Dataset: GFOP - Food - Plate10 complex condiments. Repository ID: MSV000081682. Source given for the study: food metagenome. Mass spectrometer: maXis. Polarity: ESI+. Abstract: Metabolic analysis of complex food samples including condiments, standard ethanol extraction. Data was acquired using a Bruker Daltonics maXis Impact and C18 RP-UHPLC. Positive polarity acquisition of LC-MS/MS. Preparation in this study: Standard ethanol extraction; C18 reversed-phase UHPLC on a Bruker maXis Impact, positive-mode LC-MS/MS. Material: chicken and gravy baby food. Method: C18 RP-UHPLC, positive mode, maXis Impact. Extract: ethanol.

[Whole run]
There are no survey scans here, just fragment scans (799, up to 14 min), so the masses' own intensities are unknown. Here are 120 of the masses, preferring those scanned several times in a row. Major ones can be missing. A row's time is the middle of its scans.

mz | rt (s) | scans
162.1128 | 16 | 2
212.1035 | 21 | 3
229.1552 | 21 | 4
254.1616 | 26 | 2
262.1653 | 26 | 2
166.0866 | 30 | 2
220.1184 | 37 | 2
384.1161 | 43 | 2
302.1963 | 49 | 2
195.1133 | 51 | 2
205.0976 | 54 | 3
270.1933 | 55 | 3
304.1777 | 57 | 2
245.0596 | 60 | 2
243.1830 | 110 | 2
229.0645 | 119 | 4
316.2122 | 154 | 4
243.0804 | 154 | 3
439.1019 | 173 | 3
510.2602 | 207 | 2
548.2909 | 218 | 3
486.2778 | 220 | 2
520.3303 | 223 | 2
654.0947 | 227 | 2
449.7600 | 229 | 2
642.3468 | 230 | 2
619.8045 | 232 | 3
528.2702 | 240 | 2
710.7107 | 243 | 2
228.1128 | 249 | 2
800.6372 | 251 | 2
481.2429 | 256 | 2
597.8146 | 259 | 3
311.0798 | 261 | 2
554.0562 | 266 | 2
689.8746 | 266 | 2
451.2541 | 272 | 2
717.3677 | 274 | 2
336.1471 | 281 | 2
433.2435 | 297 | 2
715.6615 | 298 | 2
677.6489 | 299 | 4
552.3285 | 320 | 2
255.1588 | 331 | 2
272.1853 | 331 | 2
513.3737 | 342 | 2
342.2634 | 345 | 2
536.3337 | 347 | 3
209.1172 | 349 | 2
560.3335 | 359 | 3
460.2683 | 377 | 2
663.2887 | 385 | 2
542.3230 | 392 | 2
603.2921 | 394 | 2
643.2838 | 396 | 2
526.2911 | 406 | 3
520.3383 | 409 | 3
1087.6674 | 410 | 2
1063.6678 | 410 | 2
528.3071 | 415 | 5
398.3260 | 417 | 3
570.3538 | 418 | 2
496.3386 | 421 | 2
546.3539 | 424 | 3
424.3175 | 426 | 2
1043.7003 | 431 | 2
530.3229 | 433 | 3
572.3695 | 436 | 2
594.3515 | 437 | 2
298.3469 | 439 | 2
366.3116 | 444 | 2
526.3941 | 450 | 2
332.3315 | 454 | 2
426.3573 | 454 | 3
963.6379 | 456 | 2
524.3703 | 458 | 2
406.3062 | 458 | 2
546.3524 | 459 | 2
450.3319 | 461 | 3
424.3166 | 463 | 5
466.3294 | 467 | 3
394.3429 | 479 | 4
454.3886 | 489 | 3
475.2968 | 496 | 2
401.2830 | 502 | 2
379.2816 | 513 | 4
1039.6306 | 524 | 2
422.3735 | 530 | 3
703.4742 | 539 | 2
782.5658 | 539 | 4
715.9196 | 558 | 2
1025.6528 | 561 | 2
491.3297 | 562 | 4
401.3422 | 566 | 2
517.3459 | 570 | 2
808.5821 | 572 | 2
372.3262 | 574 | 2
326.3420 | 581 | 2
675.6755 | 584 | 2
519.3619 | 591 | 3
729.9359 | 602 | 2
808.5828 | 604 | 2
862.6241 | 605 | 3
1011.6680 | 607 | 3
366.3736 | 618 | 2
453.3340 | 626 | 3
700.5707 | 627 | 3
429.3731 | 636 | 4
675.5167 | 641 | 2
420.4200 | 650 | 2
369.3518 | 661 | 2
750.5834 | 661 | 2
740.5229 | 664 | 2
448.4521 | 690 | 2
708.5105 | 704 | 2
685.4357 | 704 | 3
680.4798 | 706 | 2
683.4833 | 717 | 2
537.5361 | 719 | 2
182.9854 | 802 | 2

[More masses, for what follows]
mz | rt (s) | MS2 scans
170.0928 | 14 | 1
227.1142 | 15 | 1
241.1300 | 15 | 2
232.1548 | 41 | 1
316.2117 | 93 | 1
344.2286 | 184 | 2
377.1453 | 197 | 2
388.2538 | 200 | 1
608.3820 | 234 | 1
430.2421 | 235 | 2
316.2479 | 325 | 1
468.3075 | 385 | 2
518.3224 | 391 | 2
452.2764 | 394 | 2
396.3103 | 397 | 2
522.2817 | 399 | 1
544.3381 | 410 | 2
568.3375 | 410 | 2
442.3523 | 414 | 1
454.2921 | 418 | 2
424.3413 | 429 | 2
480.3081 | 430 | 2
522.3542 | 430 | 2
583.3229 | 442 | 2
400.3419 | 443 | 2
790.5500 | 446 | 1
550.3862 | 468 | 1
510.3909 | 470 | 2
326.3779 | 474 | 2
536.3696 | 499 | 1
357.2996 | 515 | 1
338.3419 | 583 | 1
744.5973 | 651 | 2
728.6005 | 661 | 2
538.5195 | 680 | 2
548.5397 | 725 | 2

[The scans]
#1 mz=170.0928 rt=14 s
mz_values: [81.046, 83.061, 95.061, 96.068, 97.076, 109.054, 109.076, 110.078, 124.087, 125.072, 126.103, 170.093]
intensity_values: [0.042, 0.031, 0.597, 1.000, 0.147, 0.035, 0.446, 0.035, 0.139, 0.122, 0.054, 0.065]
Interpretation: [M+H]+, C7H11N3O2, Cn1cncc1CC(N)C(=O)O, 3-methylhistidine [level 2] Ambiguous: 1-Methyl-L-histidine (Cn1cnc(CC(N)C(=O)O)c1) fits too.
Fragment ions: 170.093 C7H12N3O2+ (precursor); 126.103 C6H12N3+ loss of CO2; 109.076 C6H9N2+ loss of CH3NO2; 97.076 C5H9N2+ loss of C2H3NO2; 95.061 C5H7N2+ loss of C2H5NO2; 83.061 C4H7N2+ loss of C3H5NO2; 81.046 C4H5N2+ loss of C3H7NO2

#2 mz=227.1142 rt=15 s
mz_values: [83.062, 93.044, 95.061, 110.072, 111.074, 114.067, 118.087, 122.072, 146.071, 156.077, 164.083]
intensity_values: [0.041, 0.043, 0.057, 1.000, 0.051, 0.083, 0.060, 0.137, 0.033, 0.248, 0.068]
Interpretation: Carnosine, C9H14N4O3, [M+H]+, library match (level 2). SMILES NCCC(O)=NC(Cc1cnc[nH]1)C(=O)O.
Fragment ions: 164.083 C8H10N3O+ loss of CH5NO2; 156.077 C6H10N3O2+ loss of C3H5NO; 146.071 C8H8N3+; 122.072 C6H8N3+; 110.072 C5H8N3+ histidine immonium; 95.061 C5H7N2+; 93.044 C5H5N2+; 83.062 C4H7N2+

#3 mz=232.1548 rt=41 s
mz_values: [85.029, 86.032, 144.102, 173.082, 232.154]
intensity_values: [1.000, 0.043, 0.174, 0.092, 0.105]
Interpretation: CAR 4:0, C11H21NO4, [M+H]+; acylcarnitine by its class-specific fragments. The spectrum gives chain length, not branching or attachment site.
Fragment ions: 232.154 C11H22NO4+ (precursor); 173.082 C8H13O4+ loss of C3H9N; 144.102 C7H14NO2+ loss of C4H8O2; 85.029 C4H5O2+

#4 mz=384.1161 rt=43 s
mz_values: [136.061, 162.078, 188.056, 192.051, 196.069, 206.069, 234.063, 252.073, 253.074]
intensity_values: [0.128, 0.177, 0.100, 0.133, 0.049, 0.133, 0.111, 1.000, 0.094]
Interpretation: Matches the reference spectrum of S-N6-succinyladenosine. Formula C14H17N5O8, ion [M+H]+, structure O=C(O)CC(Nc1ncnc2c1ncn2C1OC(CO)C(O)C1O)C(=O)O.
Fragment ions: 252.073 C9H10N5O4+; 162.078 C7H8N5+

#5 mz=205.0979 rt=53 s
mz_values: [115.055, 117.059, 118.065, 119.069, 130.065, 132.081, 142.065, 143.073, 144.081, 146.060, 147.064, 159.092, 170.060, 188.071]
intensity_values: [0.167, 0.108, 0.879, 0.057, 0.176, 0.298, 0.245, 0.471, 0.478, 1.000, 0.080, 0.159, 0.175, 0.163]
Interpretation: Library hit: Tryptophan; C11H12N2O2; [M+H]+; NC(Cc1c[nH]c2ccccc12)C(=O)O.
Fragment ions: 188.071 C11H10NO2+ loss of NH3; 170.060 C11H8NO+ loss of H2O + NH3; 159.092 C10H11N2+ tryptophan immonium; 146.060 C9H8NO+ loss of C2H5NO; 144.081 C10H10N+ loss of CH3NO2; 142.065 C10H8N+ loss of CH5NO2; 132.081 C9H10N+ loss of C2H3NO2; 130.065 C9H8N+ indolylmethyl (quinolinium); 118.065 C8H8N+ loss of C3H5NO2; 115.055 C9H7+ loss of C2H6N2O2

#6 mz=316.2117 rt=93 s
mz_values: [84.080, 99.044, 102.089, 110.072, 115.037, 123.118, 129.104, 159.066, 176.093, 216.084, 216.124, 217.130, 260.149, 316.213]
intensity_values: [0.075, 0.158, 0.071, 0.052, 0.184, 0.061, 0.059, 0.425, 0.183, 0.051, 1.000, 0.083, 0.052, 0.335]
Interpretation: [M+H]+ of C16H29NO5; best candidate, uncertain: COC(=O)CCC(=O)OCCN1C(C)(C)CC(O)CC1(C)C. Estimated probability 0.64.
Candidates for C16H29NO5 [M+H]+, with the chance of each: COC(=O)CCC(=O)OCCN1C(C)(C)CC(O)CC1(C)C, p=64%; C=C(CC(=O)OC)OOCCN1C(C)(C)CC(O)CC1(C)C, p=6%; COC(=O)CCC(=O)OCCN1C(C)(C)CCC(O)C1(C)C, p=3%; none of these, p=27%
Fragment ions: 316.213 C16H30NO5+ (precursor); 260.149 C12H22NO5+ loss of C4H8; 216.124 C10H18NO4+; 176.093 C7H14NO4+; 159.066 C7H11O4+; 123.118 C9H15+; 99.044 C5H7O2+; 84.080 C5H10N+

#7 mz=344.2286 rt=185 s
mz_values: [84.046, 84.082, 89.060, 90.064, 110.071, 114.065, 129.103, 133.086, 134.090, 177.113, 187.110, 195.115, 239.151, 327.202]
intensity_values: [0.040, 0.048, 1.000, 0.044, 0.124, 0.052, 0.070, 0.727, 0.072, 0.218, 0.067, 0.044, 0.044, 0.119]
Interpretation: C14H30O8, seen as [M+NH4]+; assigned to heptaethylene glycol, OCCOCCOCCOCCOCCOCCOCCO. Estimated probability 0.93.
Candidates for C14H30O8 [M+NH4]+, with the chance of each: heptaethylene glycol, OCCOCCOCCOCCOCCOCCOCCO, p=93%; none of these, p=7%
Fragment ions: 327.202 C14H31O8+ loss of NH3; 187.110 C13H15O+; 177.113 C8H17O4+; 133.086 C6H13O3+; 89.060 C4H9O2+

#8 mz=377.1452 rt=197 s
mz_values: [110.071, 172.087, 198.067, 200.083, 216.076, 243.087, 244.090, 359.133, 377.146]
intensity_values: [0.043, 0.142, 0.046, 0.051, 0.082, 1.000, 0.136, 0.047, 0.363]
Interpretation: C17H20N4O6, [M+H]+: Riboflavin or an isomer (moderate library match). [nH]1c(=O)nc2n(CC(O)C(O)C(O)CO)c3cc(C)c(C)cc3nc-2c1=O.
Fragment ions: 377.146 C17H21N4O6+ (precursor); 359.133 C17H19N4O5+ loss of H2O; 200.083 C11H10N3O+; 172.087 C10H10N3+

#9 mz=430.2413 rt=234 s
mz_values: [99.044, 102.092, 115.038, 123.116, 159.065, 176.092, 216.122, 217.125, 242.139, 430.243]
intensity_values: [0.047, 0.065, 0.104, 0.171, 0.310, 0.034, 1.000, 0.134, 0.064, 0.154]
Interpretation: Likely COC(=O)CCC(=O)OCCN1C(C)(C)CC(OC(=O)CCC(=O)OC)CC1(C)C (C21H35NO8, [M+H]+). Estimated probability 0.78.
Candidates for C21H35NO8 [M+H]+, with the chance of each: COC(=O)CCC(=O)OCCN1C(C)(C)CC(OC(=O)CCC(=O)OC)CC1(C)C, p=78%; none of these, p=22%
Fragment ions: 430.243 C21H36NO8+ (precursor); 242.139 C12H20NO4+; 216.122 C10H18NO4+; 159.065 C7H11O4+; 123.116 C9H15+; 115.038 C5H7O3+; 102.092 C5H12NO+; 99.044 C5H7O2+

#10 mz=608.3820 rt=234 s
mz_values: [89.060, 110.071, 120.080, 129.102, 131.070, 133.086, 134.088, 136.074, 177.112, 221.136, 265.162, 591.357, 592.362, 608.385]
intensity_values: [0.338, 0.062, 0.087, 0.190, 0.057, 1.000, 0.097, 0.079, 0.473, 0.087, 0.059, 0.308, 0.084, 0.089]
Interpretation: Likely HO-PEG13-OH, OCCOCCOCCOCCOCCOCCOCCOCCOCCOCCOCCOCCOCCO (C26H54O14, [M+NH4]+). Estimated probability 0.82. Class: Organooxygen compounds.
Candidates for C26H54O14 [M+NH4]+, with the chance of each: HO-PEG13-OH, OCCOCCOCCOCCOCCOCCOCCOCCOCCOCCOCCOCCOCCO, p=82%; none of these, p=18%
Fragment ions: 608.385 C26H58NO14+ (precursor); 591.357 C26H55O14+ loss of NH3; 177.112 C8H17O4+; 133.086 C6H13O3+; 131.070 C6H11O3+; 89.060 C4H9O2+

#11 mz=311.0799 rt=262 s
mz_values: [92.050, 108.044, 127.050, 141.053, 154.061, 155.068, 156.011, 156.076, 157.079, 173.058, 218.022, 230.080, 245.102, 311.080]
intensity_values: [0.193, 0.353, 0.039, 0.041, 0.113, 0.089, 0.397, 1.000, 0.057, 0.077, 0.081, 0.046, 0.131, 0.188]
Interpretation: Likely Sulfadimethoxine, COc1cc(NS(=O)(=O)c2ccc(N)cc2)nc(OC)n1 (C12H14N4O4S, [M+H]+). Estimated probability 0.79.
Candidates for C12H14N4O4S [M+H]+, with the chance of each: Sulfadimethoxine, COc1cc(NS(=O)(=O)c2ccc(N)cc2)nc(OC)n1, p=79%; sulphamoprine, COc1cc(OC)nc(NS(=O)(=O)c2ccc(N)cc2)n1, p=9%; Sulfadoxine, COc1ncnc(NS(=O)(=O)c2ccc(N)cc2)c1OC, p=5%; none of these, p=7%
Fragment ions: 311.080 C12H15N4O4S+ (precursor); 245.102 C12H13N4O2+ loss of H2O2S; 218.022 C6H8N3O4S+ loss of C6H7N; 156.076 C6H10N3O2+; 156.011 C6H6NO2S+; 154.061 C6H8N3O2+; 108.044 C6H6NO+; 92.050 C6H6N+

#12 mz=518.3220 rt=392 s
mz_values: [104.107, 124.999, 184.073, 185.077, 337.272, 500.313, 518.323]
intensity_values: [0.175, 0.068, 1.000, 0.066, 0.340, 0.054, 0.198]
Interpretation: [M+H]+ of LPC 18:3, C26H48NO7P (rule-based lipid annotation).
Fragment ions: 518.323 C26H49NO7P+ (precursor); 500.313 C26H47NO6P+ loss of H2O; 337.272 C21H37O3+; 184.073 C5H15NO4P+; 124.999 C2H6O4P+; 104.107 C5H14NO+

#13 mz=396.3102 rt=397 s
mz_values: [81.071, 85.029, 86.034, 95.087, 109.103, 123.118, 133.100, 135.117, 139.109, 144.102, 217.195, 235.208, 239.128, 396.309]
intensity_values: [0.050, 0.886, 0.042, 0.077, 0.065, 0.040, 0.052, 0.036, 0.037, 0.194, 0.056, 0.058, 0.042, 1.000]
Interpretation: Fragments are those of a acylcarnitine. Mass fits CAR 16:2, C23H41NO4, as [M+H]+.
Fragment ions: 396.309 C23H42NO4+ (precursor); 239.128 C13H19O4+; 235.208 C16H27O+; 217.195 C16H25+; 144.102 C7H14NO2+; 135.117 C10H15+; 133.100 C10H13+; 123.118 C9H15+; 95.087 C7H11+; 85.029 C4H5O2+; 81.071 C6H9+

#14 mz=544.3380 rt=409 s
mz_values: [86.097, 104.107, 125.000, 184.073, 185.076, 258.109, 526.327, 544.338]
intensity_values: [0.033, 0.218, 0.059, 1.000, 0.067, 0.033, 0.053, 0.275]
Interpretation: lysophosphatidylcholine; LPC 20:4; C28H50NO7P; [M+H]+.
Fragment ions: 544.338 C28H51NO7P+ (precursor); 526.327 C28H49NO6P+ loss of H2O; 184.073 C5H15NO4P+; 125.000 C2H6O4P+; 104.107 C5H14NO+

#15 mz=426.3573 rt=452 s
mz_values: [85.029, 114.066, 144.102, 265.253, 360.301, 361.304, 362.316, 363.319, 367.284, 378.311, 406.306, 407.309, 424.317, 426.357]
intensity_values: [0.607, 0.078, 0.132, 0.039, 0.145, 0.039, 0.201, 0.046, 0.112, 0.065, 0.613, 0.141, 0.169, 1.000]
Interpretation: [M+H]+ of CAR 18:1, C25H47NO4 (rule-based lipid annotation).
Fragment ions: 426.357 C25H48NO4+ (precursor); 367.284 C22H39O4+ loss of C3H9N; 265.253 C18H33O+; 144.102 C7H14NO2+; 85.029 C4H5O2+

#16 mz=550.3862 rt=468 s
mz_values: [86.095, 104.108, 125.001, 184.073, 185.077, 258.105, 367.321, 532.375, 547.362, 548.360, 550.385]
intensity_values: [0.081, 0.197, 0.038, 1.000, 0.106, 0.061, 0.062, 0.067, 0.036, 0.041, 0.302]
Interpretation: lysophosphatidylcholine; LPC 20:1; C28H56NO7P; [M+H]+.
Fragment ions: 550.385 C28H57NO7P+ (precursor); 532.375 C28H55NO6P+ loss of H2O; 367.321 C23H43O3+; 184.073 C5H15NO4P+; 104.108 C5H14NO+; 86.095 C5H12N+

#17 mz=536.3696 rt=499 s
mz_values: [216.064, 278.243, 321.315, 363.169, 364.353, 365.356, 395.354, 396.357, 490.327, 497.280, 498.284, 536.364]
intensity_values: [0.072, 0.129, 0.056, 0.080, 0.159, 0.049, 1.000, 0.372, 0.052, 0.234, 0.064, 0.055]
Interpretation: Lipid: LPE 22:1 (C27H54NO7P, [M+H]+).
Fragment ions: 490.327 C25H49NO6P+ loss of C2H6O; 395.354 C25H47O3+; 321.315 C22H41O+

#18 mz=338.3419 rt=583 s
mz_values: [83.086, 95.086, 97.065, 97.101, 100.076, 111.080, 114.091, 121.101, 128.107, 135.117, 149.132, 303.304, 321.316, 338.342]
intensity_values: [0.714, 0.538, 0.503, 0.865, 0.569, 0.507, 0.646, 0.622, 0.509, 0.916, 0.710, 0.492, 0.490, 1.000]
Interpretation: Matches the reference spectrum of FA 22:1 amide: C22H43NO, ion [M+H]+.
Fragment ions: 338.342 C22H44NO+ (precursor); 321.316 C22H41O+ loss of NH3; 303.304 C22H39+ loss of H2O + NH3; 149.132 C11H17+; 135.117 C10H15+; 128.107 C7H14NO+; 121.101 C9H13+; 114.091 C6H12NO+; 111.080 C7H11O+; 100.076 C5H10NO+; 97.101 C7H13+; 97.065 C6H9O+; 95.086 C7H11+; 83.086 C6H11+

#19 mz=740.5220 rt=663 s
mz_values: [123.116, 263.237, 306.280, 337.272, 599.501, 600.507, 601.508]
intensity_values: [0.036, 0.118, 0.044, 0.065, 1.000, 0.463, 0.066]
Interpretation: PE 36:4, C41H74NO8P, [M+H]+; phosphatidylethanolamine by its class-specific fragments.
Fragment ions: 599.501 C39H67O4+; 337.272 C21H37O3+; 306.280 C20H36NO+; 263.237 C18H31O+

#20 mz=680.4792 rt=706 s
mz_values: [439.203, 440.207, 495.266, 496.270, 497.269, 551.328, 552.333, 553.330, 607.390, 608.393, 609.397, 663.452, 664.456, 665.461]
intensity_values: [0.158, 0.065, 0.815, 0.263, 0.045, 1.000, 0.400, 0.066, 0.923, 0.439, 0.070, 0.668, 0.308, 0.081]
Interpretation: Likely Tris(2,4-di-tert-butylphenyl)phosphate, CC(C)(C)c1ccc(OP(=O)(Oc2ccc(C(C)(C)C)cc2C(C)(C)C)Oc2ccc(C(C)(C)C)cc2C(C)(C)C)c(C(C)(C)C)c1 (C42H63O4P, [M+NH4]+). Estimated probability 0.83. Class: Organic phosphoric acids and derivatives.
Candidates for C42H63O4P [M+NH4]+, with the chance of each: Tris(2,4-di-tert-butylphenyl)phosphate, CC(C)(C)c1ccc(OP(=O)(Oc2ccc(C(C)(C)C)cc2C(C)(C)C)Oc2ccc(C(C)(C)C)cc2C(C)(C)C)c(C(C)(C)C)c1, p=83%; none of these, p=17%
Fragment ions: 663.452 C42H64O4P+ loss of NH3; 607.390 C38H56O4P+ loss of C4H11N; 551.328 C34H48O4P+; 495.266 C30H40O4P+; 439.203 C26H32O4P+

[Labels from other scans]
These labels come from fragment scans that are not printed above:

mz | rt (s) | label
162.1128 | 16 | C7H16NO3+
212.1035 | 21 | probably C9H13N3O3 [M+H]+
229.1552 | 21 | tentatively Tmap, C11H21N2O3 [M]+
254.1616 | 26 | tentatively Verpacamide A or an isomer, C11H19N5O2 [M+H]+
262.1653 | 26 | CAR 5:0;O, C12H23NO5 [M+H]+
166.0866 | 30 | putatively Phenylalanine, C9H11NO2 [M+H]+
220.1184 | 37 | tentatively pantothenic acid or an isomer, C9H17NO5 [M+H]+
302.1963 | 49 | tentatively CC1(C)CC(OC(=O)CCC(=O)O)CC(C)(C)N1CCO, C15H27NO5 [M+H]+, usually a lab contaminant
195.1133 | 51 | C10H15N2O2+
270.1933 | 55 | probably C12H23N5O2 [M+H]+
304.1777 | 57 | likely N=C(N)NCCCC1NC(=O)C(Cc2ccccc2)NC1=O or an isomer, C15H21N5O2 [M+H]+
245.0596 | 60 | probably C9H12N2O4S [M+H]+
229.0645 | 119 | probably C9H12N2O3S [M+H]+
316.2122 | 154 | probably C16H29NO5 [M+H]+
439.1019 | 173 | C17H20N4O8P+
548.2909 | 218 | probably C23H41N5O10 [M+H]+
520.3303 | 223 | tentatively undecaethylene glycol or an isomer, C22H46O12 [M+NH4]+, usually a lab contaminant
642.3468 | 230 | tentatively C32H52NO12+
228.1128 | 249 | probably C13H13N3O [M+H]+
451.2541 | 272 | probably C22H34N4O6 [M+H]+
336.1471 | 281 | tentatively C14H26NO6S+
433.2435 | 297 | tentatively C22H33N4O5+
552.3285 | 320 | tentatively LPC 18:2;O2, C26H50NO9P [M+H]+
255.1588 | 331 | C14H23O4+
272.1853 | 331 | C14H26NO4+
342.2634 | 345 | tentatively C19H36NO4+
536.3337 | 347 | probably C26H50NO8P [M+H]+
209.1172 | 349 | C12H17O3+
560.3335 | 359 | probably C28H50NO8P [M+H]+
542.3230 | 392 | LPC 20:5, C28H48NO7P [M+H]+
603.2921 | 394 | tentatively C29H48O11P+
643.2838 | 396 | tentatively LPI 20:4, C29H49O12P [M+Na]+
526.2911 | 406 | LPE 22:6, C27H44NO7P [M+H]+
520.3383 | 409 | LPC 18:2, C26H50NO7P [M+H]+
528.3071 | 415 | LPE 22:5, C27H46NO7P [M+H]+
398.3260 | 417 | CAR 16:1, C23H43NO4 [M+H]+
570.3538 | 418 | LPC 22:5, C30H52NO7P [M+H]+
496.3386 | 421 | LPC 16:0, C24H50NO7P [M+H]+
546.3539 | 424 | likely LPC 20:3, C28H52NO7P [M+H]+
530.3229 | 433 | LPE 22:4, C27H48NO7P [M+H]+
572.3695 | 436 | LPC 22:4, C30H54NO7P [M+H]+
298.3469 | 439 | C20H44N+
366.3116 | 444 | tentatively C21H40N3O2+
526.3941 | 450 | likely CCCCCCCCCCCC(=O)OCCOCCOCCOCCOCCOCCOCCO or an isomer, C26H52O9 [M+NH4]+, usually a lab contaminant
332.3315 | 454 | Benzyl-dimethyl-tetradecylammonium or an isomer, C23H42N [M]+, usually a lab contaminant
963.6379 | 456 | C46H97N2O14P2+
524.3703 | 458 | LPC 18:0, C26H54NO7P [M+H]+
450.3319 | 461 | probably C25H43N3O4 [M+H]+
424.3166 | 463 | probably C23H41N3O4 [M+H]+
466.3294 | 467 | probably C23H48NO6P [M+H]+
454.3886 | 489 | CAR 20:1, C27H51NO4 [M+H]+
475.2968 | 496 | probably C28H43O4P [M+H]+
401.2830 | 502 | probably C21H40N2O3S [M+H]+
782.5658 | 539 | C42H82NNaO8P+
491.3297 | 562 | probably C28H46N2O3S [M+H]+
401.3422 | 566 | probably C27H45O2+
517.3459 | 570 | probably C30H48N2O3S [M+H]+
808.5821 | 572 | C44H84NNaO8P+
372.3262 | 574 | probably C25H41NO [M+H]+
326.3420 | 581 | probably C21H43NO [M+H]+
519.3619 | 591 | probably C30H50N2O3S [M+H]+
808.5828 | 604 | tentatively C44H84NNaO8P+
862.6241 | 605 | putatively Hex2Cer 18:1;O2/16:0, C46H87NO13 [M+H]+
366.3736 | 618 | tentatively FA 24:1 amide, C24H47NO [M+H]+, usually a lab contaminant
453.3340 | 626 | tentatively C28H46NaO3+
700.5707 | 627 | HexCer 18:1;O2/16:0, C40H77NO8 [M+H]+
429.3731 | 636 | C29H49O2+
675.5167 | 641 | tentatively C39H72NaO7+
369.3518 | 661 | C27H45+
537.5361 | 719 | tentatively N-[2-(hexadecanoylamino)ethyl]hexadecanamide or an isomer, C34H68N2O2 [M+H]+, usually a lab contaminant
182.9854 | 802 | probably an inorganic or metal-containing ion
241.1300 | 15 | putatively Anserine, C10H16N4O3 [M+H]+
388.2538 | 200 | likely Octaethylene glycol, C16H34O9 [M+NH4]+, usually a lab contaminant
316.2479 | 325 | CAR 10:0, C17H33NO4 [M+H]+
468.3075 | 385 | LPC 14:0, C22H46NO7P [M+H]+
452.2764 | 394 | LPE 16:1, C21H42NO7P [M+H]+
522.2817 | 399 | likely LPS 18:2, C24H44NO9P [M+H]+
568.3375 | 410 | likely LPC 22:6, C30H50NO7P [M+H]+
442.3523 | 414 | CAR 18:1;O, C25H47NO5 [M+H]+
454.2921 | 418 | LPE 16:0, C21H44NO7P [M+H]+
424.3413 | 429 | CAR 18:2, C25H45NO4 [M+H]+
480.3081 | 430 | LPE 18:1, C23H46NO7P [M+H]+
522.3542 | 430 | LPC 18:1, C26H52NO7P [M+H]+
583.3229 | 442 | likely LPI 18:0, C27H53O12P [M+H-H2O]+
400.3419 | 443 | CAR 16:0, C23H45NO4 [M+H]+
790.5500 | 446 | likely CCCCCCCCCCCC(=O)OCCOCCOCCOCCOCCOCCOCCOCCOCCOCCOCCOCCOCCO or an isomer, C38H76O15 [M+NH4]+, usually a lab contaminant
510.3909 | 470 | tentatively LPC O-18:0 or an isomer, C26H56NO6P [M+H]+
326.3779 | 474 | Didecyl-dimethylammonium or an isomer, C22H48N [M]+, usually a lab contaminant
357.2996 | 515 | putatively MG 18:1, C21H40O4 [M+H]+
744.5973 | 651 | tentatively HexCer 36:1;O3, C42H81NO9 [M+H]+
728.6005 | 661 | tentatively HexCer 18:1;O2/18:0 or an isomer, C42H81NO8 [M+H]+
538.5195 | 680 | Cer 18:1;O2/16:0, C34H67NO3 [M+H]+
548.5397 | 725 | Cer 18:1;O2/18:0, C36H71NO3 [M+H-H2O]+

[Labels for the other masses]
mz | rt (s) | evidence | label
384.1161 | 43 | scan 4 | putatively S-N6-succinyladenosine, C14H17N5O8 [M+H]+
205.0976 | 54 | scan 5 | putatively Tryptophan, C11H12N2O2 [M+H]+
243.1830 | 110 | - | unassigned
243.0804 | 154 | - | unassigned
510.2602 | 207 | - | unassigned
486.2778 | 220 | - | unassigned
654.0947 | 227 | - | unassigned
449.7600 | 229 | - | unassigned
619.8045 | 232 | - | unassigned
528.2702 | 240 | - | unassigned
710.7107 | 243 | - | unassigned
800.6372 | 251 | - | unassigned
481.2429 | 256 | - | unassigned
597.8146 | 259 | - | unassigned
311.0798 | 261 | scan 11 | likely Sulfadimethoxine, C12H14N4O4S [M+H]+, often an added standard
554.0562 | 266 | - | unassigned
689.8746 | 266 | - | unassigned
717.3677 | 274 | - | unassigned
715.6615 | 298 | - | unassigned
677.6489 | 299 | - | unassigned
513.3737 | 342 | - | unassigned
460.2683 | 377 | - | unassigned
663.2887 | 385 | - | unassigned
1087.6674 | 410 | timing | probably [2M+H]+ of the molecule that gives 544.3381 (LPC 20:4)
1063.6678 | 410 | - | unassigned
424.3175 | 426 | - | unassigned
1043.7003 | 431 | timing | probably [2M+H]+ of the molecule that gives 522.3542 (LPC 18:1)
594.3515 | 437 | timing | probably [M+Na]+ of the molecule that gives 572.3695 (LPC 22:4)
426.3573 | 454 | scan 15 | CAR 18:1, C25H47NO4 [M+H]+
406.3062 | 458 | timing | probably [M+H-H2O]+ of the molecule that gives 424.3166 (C23H41N3O4)
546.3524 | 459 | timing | probably [M+Na]+ of the molecule that gives 524.3703 (LPC 18:0)
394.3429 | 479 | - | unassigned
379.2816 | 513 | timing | probably [M+Na]+ of the molecule that gives 357.2996 (putatively MG 18:1)
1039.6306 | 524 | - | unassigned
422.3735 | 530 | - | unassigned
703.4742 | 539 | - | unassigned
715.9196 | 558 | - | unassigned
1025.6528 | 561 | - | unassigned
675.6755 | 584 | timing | probably [2M+H]+ of the molecule that gives 338.3419 (putatively FA 22:1 amide), usually a lab contaminant
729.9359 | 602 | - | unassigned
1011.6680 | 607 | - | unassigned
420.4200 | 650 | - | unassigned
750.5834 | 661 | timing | probably [M+Na]+ of the molecule that gives 728.6005 (tentatively HexCer 18:1;O2/18:0 or an isomer)
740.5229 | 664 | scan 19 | PE 36:4, C41H74NO8P [M+H]+
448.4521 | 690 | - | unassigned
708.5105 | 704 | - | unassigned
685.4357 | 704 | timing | probably [M+Na]+ of the molecule that gives 680.4798 (likely Tris(2,4-di-tert-butylphenyl)phosphate), usually a lab contaminant
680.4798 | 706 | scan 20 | likely Tris(2,4-di-tert-butylphenyl)phosphate, C42H63O4P [M+NH4]+, usually a lab contaminant
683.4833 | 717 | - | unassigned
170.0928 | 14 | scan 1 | putatively 3-methylhistidine or an isomer, C7H11N3O2 [M+H]+
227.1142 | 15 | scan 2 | putatively Carnosine, C9H14N4O3 [M+H]+
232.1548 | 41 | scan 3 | CAR 4:0, C11H21NO4 [M+H]+
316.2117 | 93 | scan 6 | tentatively COC(=O)CCC(=O)OCCN1C(C)(C)CC(O)CC1(C)C, C16H29NO5 [M+H]+, usually a lab contaminant
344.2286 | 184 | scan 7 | heptaethylene glycol, C14H30O8 [M+NH4]+, usually a lab contaminant
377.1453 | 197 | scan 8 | tentatively Riboflavin or an isomer, C17H20N4O6 [M+H]+
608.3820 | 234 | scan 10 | likely HO-PEG13-OH, C26H54O14 [M+NH4]+, usually a lab contaminant
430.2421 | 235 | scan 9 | likely COC(=O)CCC(=O)OCCN1C(C)(C)CC(OC(=O)CCC(=O)OC)CC1(C)C, C21H35NO8 [M+H]+, usually a lab contaminant
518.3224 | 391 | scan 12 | LPC 18:3, C26H48NO7P [M+H]+
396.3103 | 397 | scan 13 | CAR 16:2, C23H41NO4 [M+H]+
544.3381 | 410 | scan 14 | LPC 20:4, C28H50NO7P [M+H]+
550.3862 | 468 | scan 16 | LPC 20:1, C28H56NO7P [M+H]+
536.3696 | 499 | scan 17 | LPE 22:1, C27H54NO7P [M+H]+
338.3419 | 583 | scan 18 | putatively FA 22:1 amide, C22H43NO [M+H]+, usually a lab contaminant

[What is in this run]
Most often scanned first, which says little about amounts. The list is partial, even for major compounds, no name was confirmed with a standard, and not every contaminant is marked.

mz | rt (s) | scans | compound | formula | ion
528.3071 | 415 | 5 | LPE 22:5 | C27H46NO7P | [M+H]+
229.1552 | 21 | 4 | tentatively Tmap | C11H21N2O3 | [M]+
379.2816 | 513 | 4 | putatively MG 18:1 | C21H40O4 | probably [M+Na]+
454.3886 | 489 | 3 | CAR 20:1 | C27H51NO4 | [M+H]+
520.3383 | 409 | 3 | LPC 18:2 | C26H50NO7P | [M+H]+
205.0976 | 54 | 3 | putatively Tryptophan | C11H12N2O2 | [M+H]+
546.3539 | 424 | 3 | likely LPC 20:3 | C28H52NO7P | [M+H]+
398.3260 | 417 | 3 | CAR 16:1 | C23H43NO4 | [M+H]+
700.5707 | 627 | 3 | HexCer 18:1;O2/16:0 | C40H77NO8 | [M+H]+
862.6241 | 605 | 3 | putatively Hex2Cer 18:1;O2/16:0 | C46H87NO13 | [M+H]+
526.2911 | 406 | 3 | LPE 22:6 | C27H44NO7P | [M+H]+
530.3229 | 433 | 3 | LPE 22:4 | C27H48NO7P | [M+H]+
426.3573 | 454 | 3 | CAR 18:1 | C25H47NO4 | [M+H]+
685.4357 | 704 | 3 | likely Tris(2,4-di-tert-butylphenyl)phosphate, usually a lab contaminant | C42H63O4P | probably [M+Na]+
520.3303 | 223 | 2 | tentatively undecaethylene glycol or an isomer, usually a lab contaminant | C22H46O12 | [M+NH4]+
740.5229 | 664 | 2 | PE 36:4 | C41H74NO8P | [M+H]+
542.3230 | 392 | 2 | LPC 20:5 | C28H48NO7P | [M+H]+
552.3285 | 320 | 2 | tentatively LPC 18:2;O2 | C26H50NO9P | [M+H]+
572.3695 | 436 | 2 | LPC 22:4 | C30H54NO7P | [M+H]+
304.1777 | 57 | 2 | likely N=C(N)NCCCC1NC(=O)C(Cc2ccccc2)NC1=O or an isomer | C15H21N5O2 | [M+H]+
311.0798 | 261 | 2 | likely Sulfadimethoxine, often an added standard | C12H14N4O4S | [M+H]+
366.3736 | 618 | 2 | tentatively FA 24:1 amide, usually a lab contaminant | C24H47NO | [M+H]+
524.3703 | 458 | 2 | LPC 18:0 | C26H54NO7P | [M+H]+
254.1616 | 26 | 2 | tentatively Verpacamide A or an isomer | C11H19N5O2 | [M+H]+
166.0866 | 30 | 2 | putatively Phenylalanine | C9H11NO2 | [M+H]+
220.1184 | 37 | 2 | tentatively pantothenic acid or an isomer | C9H17NO5 | [M+H]+
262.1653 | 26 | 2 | CAR 5:0;O | C12H23NO5 | [M+H]+
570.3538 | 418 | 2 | LPC 22:5 | C30H52NO7P | [M+H]+
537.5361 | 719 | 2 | tentatively N-[2-(hexadecanoylamino)ethyl]hexadecanamide or an isomer, usually a lab contaminant | C34H68N2O2 | [M+H]+
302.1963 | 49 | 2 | tentatively CC1(C)CC(OC(=O)CCC(=O)O)CC(C)(C)N1CCO, usually a lab contaminant | C15H27NO5 | [M+H]+
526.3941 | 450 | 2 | likely CCCCCCCCCCCC(=O)OCCOCCOCCOCCOCCOCCOCCO or an isomer, usually a lab contaminant | C26H52O9 | [M+NH4]+
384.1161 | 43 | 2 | putatively S-N6-succinyladenosine | C14H17N5O8 | [M+H]+
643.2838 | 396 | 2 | tentatively LPI 20:4 | C29H49O12P | [M+Na]+
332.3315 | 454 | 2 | Benzyl-dimethyl-tetradecylammonium or an isomer, usually a lab contaminant | C23H42N | [M]+
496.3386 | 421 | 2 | LPC 16:0 | C24H50NO7P | [M+H]+
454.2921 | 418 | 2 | LPE 16:0 | C21H44NO7P | [M+H]+
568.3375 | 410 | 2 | likely LPC 22:6 | C30H50NO7P | [M+H]+
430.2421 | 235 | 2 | likely COC(=O)CCC(=O)OCCN1C(C)(C)CC(OC(=O)CCC(=O)OC)CC1(C)C, usually a lab contaminant | C21H35NO8 | [M+H]+
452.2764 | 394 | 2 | LPE 16:1 | C21H42NO7P | [M+H]+
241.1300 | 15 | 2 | putatively Anserine | C10H16N4O3 | [M+H]+
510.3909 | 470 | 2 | tentatively LPC O-18:0 or an isomer | C26H56NO6P | [M+H]+
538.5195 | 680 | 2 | Cer 18:1;O2/16:0 | C34H67NO3 | [M+H]+
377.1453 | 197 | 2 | tentatively Riboflavin or an isomer | C17H20N4O6 | [M+H]+
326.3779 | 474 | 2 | Didecyl-dimethylammonium or an isomer, usually a lab contaminant | C22H48N | [M]+
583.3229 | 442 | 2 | likely LPI 18:0 | C27H53O12P | [M+H-H2O]+
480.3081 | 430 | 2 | LPE 18:1 | C23H46NO7P | [M+H]+
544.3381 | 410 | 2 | LPC 20:4 | C28H50NO7P | [M+H]+
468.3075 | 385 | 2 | LPC 14:0 | C22H46NO7P | [M+H]+
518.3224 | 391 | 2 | LPC 18:3 | C26H48NO7P | [M+H]+
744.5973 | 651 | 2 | tentatively HexCer 36:1;O3 | C42H81NO9 | [M+H]+
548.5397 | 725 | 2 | Cer 18:1;O2/18:0 | C36H71NO3 | [M+H-H2O]+
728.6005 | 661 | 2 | tentatively HexCer 18:1;O2/18:0 or an isomer | C42H81NO8 | [M+H]+
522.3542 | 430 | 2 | LPC 18:1 | C26H52NO7P | [M+H]+
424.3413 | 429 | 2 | CAR 18:2 | C25H45NO4 | [M+H]+
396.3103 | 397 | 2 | CAR 16:2 | C23H41NO4 | [M+H]+
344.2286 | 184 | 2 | heptaethylene glycol, usually a lab contaminant | C14H30O8 | [M+NH4]+
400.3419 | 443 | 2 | CAR 16:0 | C23H45NO4 | [M+H]+
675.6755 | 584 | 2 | putatively FA 22:1 amide, usually a lab contaminant | C22H43NO | probably [2M+H]+
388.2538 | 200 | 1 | likely Octaethylene glycol, usually a lab contaminant | C16H34O9 | [M+NH4]+
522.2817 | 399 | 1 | likely LPS 18:2 | C24H44NO9P | [M+H]+
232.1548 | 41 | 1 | CAR 4:0 | C11H21NO4 | [M+H]+
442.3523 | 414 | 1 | CAR 18:1;O | C25H47NO5 | [M+H]+
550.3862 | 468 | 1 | LPC 20:1 | C28H56NO7P | [M+H]+
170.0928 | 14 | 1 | putatively 3-methylhistidine or an isomer | C7H11N3O2 | [M+H]+
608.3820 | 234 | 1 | likely HO-PEG13-OH, usually a lab contaminant | C26H54O14 | [M+NH4]+
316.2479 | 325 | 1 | CAR 10:0 | C17H33NO4 | [M+H]+
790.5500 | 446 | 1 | likely CCCCCCCCCCCC(=O)OCCOCCOCCOCCOCCOCCOCCOCCOCCOCCOCCOCCOCCO or an isomer, usually a lab contaminant | C38H76O15 | [M+NH4]+
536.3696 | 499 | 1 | LPE 22:1 | C27H54NO7P | [M+H]+
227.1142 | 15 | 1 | putatively Carnosine | C9H14N4O3 | [M+H]+
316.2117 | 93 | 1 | tentatively COC(=O)CCC(=O)OCCN1C(C)(C)CC(O)CC1(C)C, usually a lab contaminant | C16H29NO5 | [M+H]+